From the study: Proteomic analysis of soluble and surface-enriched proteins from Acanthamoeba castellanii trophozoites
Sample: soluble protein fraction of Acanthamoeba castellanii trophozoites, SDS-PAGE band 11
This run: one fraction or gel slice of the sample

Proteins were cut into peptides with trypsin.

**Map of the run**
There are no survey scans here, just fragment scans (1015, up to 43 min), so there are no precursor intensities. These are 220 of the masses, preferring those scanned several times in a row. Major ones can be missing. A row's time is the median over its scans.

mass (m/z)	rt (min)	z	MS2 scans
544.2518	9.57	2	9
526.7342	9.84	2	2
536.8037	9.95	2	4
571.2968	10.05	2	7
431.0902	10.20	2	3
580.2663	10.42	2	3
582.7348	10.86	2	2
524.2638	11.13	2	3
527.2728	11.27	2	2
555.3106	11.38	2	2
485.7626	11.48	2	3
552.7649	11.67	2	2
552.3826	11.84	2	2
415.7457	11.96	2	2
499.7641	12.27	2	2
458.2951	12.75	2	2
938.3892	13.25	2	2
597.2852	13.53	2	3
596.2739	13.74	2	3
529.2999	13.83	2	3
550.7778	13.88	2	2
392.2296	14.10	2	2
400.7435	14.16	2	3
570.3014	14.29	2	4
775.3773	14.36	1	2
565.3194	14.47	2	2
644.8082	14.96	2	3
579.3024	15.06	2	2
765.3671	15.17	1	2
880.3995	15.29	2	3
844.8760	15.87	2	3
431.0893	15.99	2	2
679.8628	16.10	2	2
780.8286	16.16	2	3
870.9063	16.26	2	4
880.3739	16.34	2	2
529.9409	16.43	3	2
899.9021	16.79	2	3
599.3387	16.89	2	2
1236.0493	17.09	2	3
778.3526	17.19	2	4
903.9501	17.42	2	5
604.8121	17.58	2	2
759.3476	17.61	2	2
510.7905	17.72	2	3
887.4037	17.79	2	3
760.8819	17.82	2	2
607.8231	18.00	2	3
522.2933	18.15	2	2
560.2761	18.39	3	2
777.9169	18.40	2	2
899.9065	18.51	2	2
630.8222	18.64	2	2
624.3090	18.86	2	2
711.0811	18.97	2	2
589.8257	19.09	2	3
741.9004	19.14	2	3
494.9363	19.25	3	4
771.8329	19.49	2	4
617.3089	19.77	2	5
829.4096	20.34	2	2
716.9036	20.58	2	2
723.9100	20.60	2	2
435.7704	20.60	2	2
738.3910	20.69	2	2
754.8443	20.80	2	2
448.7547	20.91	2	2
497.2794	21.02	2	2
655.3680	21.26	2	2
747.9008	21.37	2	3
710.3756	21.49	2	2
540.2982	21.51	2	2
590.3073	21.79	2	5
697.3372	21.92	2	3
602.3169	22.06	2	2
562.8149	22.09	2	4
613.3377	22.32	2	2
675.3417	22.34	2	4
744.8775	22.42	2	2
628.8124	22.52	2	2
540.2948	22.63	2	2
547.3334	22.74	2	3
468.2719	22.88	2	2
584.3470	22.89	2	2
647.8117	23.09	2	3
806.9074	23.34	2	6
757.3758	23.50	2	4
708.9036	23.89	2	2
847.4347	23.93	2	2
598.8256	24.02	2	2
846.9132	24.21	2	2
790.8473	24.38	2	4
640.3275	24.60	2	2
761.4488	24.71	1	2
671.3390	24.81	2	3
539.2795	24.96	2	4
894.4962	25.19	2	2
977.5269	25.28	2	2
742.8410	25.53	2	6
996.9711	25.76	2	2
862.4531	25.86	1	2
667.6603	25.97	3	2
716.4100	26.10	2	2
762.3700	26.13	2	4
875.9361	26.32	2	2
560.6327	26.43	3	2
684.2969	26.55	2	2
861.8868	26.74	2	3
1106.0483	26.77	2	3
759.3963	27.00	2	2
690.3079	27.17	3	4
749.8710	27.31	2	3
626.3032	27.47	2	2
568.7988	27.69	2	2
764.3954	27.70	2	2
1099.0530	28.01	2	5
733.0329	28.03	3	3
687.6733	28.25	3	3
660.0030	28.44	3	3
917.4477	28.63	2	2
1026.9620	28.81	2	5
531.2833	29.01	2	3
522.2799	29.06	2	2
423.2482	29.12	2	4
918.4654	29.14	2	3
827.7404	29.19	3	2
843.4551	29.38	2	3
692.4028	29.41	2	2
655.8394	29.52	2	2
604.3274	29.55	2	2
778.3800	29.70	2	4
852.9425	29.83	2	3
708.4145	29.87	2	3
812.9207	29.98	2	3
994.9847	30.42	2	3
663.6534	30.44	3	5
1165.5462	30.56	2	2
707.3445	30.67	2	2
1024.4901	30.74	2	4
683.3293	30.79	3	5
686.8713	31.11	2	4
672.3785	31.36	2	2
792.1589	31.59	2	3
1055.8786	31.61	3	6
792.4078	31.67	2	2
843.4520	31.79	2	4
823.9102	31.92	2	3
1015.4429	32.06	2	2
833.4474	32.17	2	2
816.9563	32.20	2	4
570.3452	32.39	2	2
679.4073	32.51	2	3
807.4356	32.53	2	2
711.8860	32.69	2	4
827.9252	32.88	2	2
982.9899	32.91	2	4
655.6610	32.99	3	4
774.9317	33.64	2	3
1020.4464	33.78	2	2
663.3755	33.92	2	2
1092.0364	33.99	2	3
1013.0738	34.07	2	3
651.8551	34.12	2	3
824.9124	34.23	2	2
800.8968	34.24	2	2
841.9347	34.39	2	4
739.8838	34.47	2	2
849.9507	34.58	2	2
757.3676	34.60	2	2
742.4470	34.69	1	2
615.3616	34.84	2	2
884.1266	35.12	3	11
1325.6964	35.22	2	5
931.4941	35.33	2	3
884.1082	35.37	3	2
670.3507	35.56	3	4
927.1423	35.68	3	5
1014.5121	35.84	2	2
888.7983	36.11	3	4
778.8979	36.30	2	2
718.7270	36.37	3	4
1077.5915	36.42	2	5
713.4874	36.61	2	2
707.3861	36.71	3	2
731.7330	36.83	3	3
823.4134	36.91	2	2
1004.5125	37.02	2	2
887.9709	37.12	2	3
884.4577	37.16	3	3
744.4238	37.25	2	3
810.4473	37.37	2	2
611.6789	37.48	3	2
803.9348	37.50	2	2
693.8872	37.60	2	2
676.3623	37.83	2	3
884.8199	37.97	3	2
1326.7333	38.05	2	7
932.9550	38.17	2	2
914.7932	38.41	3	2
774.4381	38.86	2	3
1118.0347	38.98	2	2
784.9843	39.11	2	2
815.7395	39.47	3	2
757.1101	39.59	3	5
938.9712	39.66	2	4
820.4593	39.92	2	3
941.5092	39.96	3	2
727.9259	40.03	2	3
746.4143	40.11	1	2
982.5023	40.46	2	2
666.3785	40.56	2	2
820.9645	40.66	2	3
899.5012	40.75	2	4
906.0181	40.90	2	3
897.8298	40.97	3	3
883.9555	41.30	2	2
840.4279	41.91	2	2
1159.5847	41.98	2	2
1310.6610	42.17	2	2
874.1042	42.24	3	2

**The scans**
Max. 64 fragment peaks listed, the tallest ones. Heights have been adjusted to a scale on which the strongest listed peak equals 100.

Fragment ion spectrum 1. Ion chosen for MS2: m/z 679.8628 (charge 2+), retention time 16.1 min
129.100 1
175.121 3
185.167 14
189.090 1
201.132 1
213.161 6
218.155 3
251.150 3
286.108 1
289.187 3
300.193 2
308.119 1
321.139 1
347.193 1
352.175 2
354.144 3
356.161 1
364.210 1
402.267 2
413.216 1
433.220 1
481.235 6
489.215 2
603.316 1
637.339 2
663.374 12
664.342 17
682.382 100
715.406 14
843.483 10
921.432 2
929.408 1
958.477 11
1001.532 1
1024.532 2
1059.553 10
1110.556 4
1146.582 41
Fragment matches:
218.155 → y(2)
289.187 → y(3)
402.267 → y(4)
715.406 → y(7)
843.483 → y(8)
958.477 → y(9)
1059.553 → y(10)
1146.582 → y(11)
213.161 → b(2)
300.193 → b(3)
129.100 → y(1)-H2O
185.167 → a(2)
189.090 → int(ST)
Sequences that fit:
#1 VISTDQGQQLAAK	99%

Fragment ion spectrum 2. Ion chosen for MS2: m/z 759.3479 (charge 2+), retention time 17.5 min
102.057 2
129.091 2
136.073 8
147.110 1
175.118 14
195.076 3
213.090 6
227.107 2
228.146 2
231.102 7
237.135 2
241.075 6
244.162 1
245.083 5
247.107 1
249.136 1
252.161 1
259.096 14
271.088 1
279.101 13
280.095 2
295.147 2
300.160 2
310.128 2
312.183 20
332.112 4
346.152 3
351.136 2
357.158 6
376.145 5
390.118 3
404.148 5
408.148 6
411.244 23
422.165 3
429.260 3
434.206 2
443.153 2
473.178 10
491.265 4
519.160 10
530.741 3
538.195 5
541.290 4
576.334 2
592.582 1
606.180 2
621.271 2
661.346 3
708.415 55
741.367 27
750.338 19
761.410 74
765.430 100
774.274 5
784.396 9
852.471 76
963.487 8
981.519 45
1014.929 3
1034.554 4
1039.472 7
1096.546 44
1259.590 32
Fragment matches:
175.118 → y(1)
312.183 → y(2)
411.244 → y(3)
708.415 → y(6)
765.430 → y(7)
852.471 → y(8)
981.519 → y(9)
491.265 → y(9)++
1096.546 → y(10)
1259.590 → y(11)
259.096 → b(2)
422.165 → b(3)
295.147 → y(2)-NH3
963.487 → y(9)-H2O
241.075 → b(2)-H2O
404.148 → b(3)-H2O
519.160 → b(4)-H2O
102.057 → a(1)
231.102 → a(2)
750.338 → p-H2O++
237.135 → int(VH)
279.101 → int(YD)
332.112 → int(DES)
408.148 → int(EYD)
136.073 → imm(Y)
Sequences that fit:
#1 EEYDESGPSIVHR	90%

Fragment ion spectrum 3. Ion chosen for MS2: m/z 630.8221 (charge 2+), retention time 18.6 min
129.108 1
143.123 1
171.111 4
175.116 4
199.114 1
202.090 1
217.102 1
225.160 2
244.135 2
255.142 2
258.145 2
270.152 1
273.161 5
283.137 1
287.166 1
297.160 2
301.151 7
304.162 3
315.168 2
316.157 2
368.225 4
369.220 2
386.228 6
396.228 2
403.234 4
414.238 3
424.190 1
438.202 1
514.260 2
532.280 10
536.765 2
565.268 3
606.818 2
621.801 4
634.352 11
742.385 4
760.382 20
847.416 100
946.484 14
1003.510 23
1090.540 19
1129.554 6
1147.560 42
Fragment matches:
175.116 → y(1)
304.162 → y(2)
403.234 → y(3)
532.280 → y(4)
760.382 → y(6)
847.416 → y(7)
946.484 → y(8)
1003.510 → y(9)
1090.540 → y(10)
1147.560 → y(11)
171.111 → b(2)
258.145 → b(3)
315.168 → b(4)
414.238 → b(5)
514.260 → y(4)-H2O
742.385 → y(6)-H2O
536.765 → y(10)-H2O++
1129.554 → y(11)-H2O
565.268 → y(11)-H2O++
297.160 → b(4)-H2O
396.228 → b(5)-H2O
301.151 → int(GSGV)
Sequences that fit:
#1 IGSGVSEVEVER	99%

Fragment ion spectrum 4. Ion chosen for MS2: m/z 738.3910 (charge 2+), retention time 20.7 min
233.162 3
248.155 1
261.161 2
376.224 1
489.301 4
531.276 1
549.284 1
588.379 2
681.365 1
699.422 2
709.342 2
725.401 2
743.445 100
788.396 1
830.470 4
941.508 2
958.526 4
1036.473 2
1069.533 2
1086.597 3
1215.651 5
Fragment matches:
248.155 → y(2)
376.224 → y(3)
489.301 → y(4)
588.379 → y(5)
830.470 → y(7)
958.526 → y(8)
1086.597 → y(9)
1215.651 → y(10)
261.161 → b(2)
699.422 → y(6)-NH3
941.508 → y(8)-NH3
1069.533 → y(9)-NH3
233.162 → a(2)
Sequences that fit:
#1 FLEQQNQVLQTK	99%

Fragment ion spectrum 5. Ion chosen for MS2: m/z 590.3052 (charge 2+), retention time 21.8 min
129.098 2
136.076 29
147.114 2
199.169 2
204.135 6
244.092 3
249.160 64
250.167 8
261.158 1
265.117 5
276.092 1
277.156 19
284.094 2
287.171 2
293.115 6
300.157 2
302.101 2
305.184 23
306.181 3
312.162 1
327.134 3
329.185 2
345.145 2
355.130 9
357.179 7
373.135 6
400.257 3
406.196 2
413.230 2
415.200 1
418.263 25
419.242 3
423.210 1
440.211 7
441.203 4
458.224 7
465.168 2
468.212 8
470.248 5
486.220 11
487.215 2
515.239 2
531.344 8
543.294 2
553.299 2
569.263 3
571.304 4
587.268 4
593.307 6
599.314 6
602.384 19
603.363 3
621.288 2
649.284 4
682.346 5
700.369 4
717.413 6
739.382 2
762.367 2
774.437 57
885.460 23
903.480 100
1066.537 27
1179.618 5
Fragment matches:
147.114 → y(1)
204.135 → y(2)
305.184 → y(3)
418.263 → y(4)
531.344 → y(5)
602.384 → y(6)
717.413 → y(7)
774.437 → y(8)
903.480 → y(9)
1066.537 → y(10)
277.156 → b(2)
406.196 → b(3)
649.284 → b(6)
762.367 → b(7)
287.171 → y(3)-H2O
400.257 → y(4)-H2O
700.369 → y(7)-NH3
885.460 → y(9)-H2O
249.160 → a(2)
621.288 → a(6)
1179.618 → p
244.092 → int(GDA)
265.117 → int(YE-CO)
293.115 → int(YE)
300.157 → int(DAI)
302.101 → int(EGD)
357.179 → int(GDAI)
373.135 → int(EGDA)
465.168 → int(YEGD)
136.076 → imm(Y)
250.167 → a(2) isotope
Sequences that fit:
#1 LYEGDAILTGK	90%

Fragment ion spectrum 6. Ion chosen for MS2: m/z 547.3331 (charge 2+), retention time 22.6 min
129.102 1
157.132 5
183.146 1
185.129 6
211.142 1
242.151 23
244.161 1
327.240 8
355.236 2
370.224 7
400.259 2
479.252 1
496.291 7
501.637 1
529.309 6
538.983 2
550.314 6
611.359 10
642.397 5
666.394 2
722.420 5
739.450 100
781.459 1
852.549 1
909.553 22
Fragment matches:
244.161 → y(2)
400.259 → y(3)
529.309 → y(4)
642.397 → y(5)
739.450 → y(6)
370.224 → y(6)++
852.549 → y(7)
909.553 → y(8)
185.129 → b(2)
242.151 → b(3)
355.236 → b(4)
129.102 → y(1)-H2O
722.420 → y(6)-NH3
157.132 → a(2)
327.240 → a(4)
183.146 → int(LP-CO)
211.142 → int(LP)
496.291 → int(PLER)
Sequences that fit:
#1 ALGLPLERPK	50%
#2 ALGLPIERPK	50%

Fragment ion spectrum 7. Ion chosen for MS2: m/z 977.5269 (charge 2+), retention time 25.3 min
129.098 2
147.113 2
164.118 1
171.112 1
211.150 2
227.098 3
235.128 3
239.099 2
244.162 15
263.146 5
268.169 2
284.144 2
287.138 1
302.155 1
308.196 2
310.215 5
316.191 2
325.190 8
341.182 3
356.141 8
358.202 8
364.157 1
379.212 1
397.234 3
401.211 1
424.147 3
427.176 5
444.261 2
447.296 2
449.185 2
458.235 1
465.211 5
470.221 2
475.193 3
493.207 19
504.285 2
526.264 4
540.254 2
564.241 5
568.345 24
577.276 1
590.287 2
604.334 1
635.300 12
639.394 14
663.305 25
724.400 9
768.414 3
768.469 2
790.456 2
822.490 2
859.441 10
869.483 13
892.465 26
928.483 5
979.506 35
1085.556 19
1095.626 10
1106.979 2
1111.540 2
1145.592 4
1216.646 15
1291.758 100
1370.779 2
Fragment matches:
147.113 → y(1)
244.162 → y(2)
358.202 → y(3)
568.345 → y(5)
639.394 → y(6)
768.414 → y(7)
869.483 → y(8)
1095.626 → y(10)
1291.758 → y(12)
892.465 → y(16)++
171.112 → b(2)
268.169 → b(3)
526.264 → b(5)
663.305 → b(6)
859.441 → b(8)
1085.556 → b(10)
341.182 → y(3)-NH3
379.212 → b(4)-H2O
227.098 → int(PE)
310.215 → int(PVL)
325.190 → int(PLN)
356.141 → int(PEE)
364.157 → int(EHP)
427.176 → int(APEE)
493.207 → int(PEEH)
Sequences that fit:
#1 VAPEEHPVLLTEAPLNPK	99%

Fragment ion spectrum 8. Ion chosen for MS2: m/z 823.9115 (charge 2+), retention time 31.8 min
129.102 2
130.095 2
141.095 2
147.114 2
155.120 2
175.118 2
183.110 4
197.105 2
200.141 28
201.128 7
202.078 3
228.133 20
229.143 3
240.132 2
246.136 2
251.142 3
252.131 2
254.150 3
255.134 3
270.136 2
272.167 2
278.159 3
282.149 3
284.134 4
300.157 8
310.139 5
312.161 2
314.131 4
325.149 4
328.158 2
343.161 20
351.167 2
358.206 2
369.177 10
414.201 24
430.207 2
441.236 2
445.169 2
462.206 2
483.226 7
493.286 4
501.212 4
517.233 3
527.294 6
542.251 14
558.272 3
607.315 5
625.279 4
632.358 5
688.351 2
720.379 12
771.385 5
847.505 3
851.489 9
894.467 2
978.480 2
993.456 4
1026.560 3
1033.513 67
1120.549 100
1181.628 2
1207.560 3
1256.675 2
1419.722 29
Fragment matches:
147.114 → y(1)
278.159 → y(2)
607.315 → y(5)
720.379 → y(6)
1033.513 → y(9)
1120.549 → y(10)
1419.722 → y(13)
228.133 → b(2)
343.161 → b(3)
414.201 → b(4)
527.294 → b(5)
129.102 → y(1)-H2O
325.149 → b(3)-H2O
200.141 → a(2)
183.110 → int(LS-H2O)
201.128 → int(LS)
300.157 → int(IDA)
314.131 → int(PTD)
542.251 → int(PTDLD)
Sequences that fit:
#1 NIDALSPTDLDTLMK	99%

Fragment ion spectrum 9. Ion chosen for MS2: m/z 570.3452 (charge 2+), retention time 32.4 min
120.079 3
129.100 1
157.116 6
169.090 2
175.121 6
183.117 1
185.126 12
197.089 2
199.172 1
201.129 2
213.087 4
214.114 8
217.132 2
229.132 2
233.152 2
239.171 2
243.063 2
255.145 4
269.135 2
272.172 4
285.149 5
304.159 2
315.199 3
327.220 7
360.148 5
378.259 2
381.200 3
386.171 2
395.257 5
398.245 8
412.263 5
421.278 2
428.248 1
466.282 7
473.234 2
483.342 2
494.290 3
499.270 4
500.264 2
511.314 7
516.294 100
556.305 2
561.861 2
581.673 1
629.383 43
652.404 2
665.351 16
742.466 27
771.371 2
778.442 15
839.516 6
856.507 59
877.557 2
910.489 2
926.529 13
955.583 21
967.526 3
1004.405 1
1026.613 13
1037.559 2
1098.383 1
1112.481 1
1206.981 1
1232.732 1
Fragment matches:
175.121 → y(1)
272.172 → y(2)
516.294 → y(4)
629.383 → y(5)
315.199 → y(5)++
742.466 → y(6)
856.507 → y(7)
955.583 → y(8)
1026.613 → y(9)
185.126 → b(2)
398.245 → b(4)
511.314 → b(5)
255.145 → y(2)-NH3
499.270 → y(4)-NH3
494.290 → b(5)-NH3
120.079 → imm(F)
Sequences that fit:
#1 LAVNLIPFPR	99%

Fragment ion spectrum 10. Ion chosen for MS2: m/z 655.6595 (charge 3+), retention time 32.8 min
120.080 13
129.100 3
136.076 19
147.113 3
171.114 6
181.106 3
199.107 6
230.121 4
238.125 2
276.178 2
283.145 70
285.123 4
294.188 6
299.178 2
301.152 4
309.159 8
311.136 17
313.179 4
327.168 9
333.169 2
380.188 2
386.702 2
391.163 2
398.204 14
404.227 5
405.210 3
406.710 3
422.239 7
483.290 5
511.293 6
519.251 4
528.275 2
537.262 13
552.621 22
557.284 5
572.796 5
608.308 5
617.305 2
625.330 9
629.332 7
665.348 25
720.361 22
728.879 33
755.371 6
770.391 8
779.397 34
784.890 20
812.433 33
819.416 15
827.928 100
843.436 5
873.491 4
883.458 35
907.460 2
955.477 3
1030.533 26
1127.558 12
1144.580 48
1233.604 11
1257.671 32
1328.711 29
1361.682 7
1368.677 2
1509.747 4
Fragment matches:
147.113 → y(1)
294.188 → y(2)
422.239 → y(3)
537.262 → y(4)
665.348 → y(5)
812.433 → y(6)
406.710 → y(6)++
883.458 → y(7)
1030.533 → y(8)
1144.580 → y(9)
572.796 → y(9)++
1257.671 → y(10)
629.332 → y(10)++
1328.711 → y(11)
728.879 → y(12)++
779.397 → y(13)++
827.928 → y(14)++
311.136 → b(2)
129.100 → y(1)-H2O
404.227 → y(3)-H2O
405.210 → y(3)-NH3
519.251 → y(4)-H2O
398.204 → y(6)-NH3++
1127.558 → y(9)-NH3
720.361 → y(12)-NH3++
770.391 → y(13)-H2O++
819.416 → y(14)-NH3++
283.145 → a(2)
380.188 → a(3)
171.114 → int(PT-CO)
199.107 → int(PT)
301.152 → int(TQA)
309.159 → int(PTQ-H2O)
327.168 → int(PTQ)
391.163 → int(DQF)
511.293 → int(PTQAL)
625.330 → int(PTQALN)
120.080 → imm(F)
136.076 → imm(Y)
Sequences that fit:
#1 YFPTQALNFAFKDQFK	99%

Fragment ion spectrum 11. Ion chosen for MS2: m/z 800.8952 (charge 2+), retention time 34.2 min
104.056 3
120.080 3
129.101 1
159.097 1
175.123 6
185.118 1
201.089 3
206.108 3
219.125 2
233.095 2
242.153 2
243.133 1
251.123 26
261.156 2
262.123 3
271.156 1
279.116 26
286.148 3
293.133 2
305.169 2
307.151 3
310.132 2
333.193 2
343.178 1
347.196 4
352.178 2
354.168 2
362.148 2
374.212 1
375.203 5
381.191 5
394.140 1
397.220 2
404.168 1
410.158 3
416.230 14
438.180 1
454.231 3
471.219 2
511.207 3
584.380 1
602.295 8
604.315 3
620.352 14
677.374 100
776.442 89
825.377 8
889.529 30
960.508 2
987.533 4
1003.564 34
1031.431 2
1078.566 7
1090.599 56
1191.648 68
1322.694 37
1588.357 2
Fragment matches:
175.123 → y(1)
620.352 → y(5)
677.374 → y(6)
776.442 → y(7)
889.529 → y(8)
1003.564 → y(9)
1090.599 → y(10)
1191.648 → y(11)
1322.694 → y(12)
279.116 → b(2)
410.158 → b(3)
511.207 → b(4)
825.377 → b(7)
286.148 → y(2)-NH3
251.123 → a(2)
233.095 → int(MT)
242.153 → int(LQ)
261.156 → int(FL)
262.123 → int(GGF)
375.203 → int(GGFL)
104.056 → imm(M)
120.080 → imm(F)
Sequences that fit:
#1 MFMTSNLVGGFLQR	99%

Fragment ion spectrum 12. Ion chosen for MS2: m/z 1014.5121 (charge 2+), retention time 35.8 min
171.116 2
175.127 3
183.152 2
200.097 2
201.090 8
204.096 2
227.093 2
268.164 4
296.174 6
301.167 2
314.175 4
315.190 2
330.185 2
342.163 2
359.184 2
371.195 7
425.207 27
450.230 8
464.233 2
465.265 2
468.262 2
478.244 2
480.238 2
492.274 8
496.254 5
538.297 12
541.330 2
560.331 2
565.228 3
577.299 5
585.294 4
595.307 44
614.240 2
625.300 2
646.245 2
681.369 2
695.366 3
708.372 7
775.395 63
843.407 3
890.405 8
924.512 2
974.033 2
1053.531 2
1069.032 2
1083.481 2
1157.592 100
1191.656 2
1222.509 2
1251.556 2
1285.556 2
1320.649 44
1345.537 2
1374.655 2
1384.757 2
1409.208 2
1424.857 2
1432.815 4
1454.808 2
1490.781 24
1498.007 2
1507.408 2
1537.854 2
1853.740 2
Fragment matches:
450.230 → y(4)
775.395 → y(7)
890.405 → y(8)
1157.592 → y(11)
1320.649 → y(12)
1490.781 → y(14)
425.207 → b(4)
538.297 → b(5)
595.307 → b(6)
708.372 → b(7)
577.299 → b(6)-H2O
268.164 → a(3)
171.116 → int(LG)
201.090 → int(AE)
314.175 → int(IAE)
371.195 → int(AELG)
Sequences that fit:
#1 (-17.03)-QIAELGIYPAVDPLDSTSR	90%

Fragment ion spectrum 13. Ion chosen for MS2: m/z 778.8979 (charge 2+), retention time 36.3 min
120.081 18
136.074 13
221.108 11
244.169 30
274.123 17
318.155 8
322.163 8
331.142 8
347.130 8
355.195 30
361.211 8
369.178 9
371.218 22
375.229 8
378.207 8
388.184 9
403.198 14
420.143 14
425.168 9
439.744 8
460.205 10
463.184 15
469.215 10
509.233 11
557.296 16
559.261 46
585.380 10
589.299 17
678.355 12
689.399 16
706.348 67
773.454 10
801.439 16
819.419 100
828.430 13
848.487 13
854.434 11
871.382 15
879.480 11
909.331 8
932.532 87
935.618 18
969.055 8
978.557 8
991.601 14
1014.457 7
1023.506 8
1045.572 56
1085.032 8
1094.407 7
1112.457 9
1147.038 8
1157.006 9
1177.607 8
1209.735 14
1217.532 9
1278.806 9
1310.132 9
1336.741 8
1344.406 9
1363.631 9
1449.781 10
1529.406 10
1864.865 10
Fragment matches:
244.169 → y(2)
559.261 → y(5)
706.348 → y(6)
819.419 → y(7)
932.532 → y(8)
1045.572 → y(9)
1336.741 → y(12)
425.168 → b(4)
355.195 → y(3)-H2O
801.439 → y(7)-H2O
463.184 → int(FGEE)
120.081 → imm(F)
136.074 → imm(Y)
Sequences that fit:
#1 YGFGSLLIFGEEPK	99%

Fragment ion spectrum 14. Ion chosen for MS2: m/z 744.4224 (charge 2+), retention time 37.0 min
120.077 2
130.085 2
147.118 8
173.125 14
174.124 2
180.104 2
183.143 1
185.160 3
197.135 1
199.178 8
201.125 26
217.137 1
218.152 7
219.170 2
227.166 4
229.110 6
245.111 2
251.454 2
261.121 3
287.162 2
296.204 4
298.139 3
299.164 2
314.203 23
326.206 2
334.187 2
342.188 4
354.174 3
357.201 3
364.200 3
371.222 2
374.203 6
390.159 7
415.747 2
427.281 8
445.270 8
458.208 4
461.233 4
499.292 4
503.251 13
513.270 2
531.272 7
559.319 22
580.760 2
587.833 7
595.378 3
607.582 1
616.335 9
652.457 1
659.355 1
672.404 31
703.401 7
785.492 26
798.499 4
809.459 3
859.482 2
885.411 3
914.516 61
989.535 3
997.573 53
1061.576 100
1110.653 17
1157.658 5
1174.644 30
Fragment matches:
147.118 → y(1)
218.152 → y(2)
445.270 → y(4)
559.319 → y(5)
672.404 → y(6)
785.492 → y(7)
914.516 → y(8)
1061.576 → y(9)
531.272 → y(9)++
1174.644 → y(10)
587.833 → y(10)++
201.125 → b(2)
314.203 → b(3)
427.281 → b(4)
1157.658 → b(10)
130.085 → y(1)-NH3
997.573 → y(9)-CH4SO
499.292 → y(9)-CH4SO++
1110.653 → y(10)-CH4SO
296.204 → b(3)-H2O
173.125 → a(2)
503.251 → int(LIM(+15.99)E)
Sequences that fit:
#1 TVLIM(+15.99)ELINNIAK	99%

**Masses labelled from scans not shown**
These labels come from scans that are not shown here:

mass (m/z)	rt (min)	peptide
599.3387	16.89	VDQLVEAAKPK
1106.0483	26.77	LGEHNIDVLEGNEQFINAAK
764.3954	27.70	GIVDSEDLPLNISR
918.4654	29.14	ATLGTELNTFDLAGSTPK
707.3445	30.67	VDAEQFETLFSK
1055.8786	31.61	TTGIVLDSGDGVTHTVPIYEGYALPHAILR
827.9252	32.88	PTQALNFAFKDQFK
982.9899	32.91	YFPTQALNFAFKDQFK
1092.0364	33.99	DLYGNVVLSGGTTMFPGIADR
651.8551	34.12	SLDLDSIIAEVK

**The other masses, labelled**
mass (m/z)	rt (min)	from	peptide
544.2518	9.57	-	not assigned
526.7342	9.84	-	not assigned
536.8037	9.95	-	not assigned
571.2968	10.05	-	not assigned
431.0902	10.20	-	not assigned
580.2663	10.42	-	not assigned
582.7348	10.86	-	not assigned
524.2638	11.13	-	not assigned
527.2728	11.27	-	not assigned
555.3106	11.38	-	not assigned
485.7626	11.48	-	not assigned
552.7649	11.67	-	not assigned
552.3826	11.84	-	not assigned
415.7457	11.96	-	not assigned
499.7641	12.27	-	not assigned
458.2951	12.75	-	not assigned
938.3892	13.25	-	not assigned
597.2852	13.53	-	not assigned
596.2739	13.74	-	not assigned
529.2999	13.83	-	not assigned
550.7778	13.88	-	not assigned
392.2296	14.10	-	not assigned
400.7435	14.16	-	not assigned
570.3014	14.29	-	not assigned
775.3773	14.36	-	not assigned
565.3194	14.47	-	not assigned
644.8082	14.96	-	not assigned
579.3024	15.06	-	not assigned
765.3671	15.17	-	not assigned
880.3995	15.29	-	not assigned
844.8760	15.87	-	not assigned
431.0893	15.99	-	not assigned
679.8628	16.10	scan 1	VISTDQGQQLAAK
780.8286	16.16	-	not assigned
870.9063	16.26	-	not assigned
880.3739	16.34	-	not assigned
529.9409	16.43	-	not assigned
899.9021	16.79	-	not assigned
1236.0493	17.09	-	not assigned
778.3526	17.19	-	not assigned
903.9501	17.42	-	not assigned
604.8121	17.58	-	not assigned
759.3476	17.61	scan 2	EEYDESGPSIVHR
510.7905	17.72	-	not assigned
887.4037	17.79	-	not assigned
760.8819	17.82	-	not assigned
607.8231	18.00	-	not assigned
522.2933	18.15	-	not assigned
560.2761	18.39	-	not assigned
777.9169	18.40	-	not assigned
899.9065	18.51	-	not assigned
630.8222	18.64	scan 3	IGSGVSEVEVER
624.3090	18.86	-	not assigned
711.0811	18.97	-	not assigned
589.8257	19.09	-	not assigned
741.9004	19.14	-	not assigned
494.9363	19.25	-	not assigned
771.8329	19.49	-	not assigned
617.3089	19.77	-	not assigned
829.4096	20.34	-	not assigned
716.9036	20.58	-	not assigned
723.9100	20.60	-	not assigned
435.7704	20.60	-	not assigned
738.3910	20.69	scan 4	FLEQQNQVLQTK
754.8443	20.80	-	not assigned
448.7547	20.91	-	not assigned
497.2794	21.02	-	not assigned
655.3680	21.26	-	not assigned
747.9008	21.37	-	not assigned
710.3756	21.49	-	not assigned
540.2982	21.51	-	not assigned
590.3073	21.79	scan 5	LYEGDAILTGK
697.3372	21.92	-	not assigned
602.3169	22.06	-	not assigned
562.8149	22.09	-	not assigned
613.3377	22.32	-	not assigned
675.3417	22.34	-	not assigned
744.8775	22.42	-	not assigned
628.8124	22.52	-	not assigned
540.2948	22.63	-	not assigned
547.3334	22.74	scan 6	ALGLPLERPK (I or L uncertain)
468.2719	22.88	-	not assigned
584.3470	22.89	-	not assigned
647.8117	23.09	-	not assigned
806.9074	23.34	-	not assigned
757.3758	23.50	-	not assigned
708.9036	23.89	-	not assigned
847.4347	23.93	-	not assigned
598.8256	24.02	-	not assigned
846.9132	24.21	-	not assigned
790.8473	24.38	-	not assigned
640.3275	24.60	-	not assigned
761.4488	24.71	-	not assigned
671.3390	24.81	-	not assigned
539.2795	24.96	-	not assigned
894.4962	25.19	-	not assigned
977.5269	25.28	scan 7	VAPEEHPVLLTEAPLNPK
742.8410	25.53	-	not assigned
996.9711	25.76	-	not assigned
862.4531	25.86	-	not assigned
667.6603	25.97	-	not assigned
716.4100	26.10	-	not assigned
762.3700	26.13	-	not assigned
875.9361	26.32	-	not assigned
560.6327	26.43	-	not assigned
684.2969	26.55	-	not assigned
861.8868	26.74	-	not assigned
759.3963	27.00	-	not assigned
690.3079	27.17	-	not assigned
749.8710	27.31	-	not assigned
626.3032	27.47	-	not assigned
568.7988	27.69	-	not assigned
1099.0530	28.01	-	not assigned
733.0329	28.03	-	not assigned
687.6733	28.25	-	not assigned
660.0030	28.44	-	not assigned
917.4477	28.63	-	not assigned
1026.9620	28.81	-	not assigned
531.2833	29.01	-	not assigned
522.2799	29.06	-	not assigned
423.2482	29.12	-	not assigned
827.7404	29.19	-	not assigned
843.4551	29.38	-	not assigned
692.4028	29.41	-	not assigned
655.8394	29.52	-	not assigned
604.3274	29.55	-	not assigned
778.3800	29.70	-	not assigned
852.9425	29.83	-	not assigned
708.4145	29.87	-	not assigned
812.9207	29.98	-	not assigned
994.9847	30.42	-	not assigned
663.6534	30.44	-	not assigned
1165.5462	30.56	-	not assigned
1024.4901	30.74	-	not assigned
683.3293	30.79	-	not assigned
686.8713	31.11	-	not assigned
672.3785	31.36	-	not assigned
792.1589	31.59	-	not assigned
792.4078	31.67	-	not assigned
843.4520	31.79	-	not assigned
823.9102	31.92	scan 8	NIDALSPTDLDTLMK
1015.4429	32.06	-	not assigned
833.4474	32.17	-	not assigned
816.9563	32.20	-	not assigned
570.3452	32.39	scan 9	LAVNLIPFPR
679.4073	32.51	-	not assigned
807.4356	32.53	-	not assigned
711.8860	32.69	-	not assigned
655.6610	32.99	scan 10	YFPTQALNFAFKDQFK
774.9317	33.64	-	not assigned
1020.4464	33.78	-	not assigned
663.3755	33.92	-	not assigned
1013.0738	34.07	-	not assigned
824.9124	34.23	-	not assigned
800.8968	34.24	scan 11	MFMTSNLVGGFLQR
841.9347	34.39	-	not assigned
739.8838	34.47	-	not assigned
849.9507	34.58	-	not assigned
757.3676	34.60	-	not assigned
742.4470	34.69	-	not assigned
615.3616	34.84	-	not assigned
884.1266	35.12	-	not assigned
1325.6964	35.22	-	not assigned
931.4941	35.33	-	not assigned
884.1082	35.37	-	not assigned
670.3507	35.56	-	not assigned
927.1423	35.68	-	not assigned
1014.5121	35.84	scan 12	(-17.03)-QIAELGIYPAVDPLDSTSR
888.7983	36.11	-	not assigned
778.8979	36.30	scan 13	YGFGSLLIFGEEPK
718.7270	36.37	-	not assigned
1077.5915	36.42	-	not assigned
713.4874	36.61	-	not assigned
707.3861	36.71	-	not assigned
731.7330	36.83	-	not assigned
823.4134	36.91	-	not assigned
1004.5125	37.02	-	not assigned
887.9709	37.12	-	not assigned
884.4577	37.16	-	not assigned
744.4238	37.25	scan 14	TVLIM(+15.99)ELINNIAK
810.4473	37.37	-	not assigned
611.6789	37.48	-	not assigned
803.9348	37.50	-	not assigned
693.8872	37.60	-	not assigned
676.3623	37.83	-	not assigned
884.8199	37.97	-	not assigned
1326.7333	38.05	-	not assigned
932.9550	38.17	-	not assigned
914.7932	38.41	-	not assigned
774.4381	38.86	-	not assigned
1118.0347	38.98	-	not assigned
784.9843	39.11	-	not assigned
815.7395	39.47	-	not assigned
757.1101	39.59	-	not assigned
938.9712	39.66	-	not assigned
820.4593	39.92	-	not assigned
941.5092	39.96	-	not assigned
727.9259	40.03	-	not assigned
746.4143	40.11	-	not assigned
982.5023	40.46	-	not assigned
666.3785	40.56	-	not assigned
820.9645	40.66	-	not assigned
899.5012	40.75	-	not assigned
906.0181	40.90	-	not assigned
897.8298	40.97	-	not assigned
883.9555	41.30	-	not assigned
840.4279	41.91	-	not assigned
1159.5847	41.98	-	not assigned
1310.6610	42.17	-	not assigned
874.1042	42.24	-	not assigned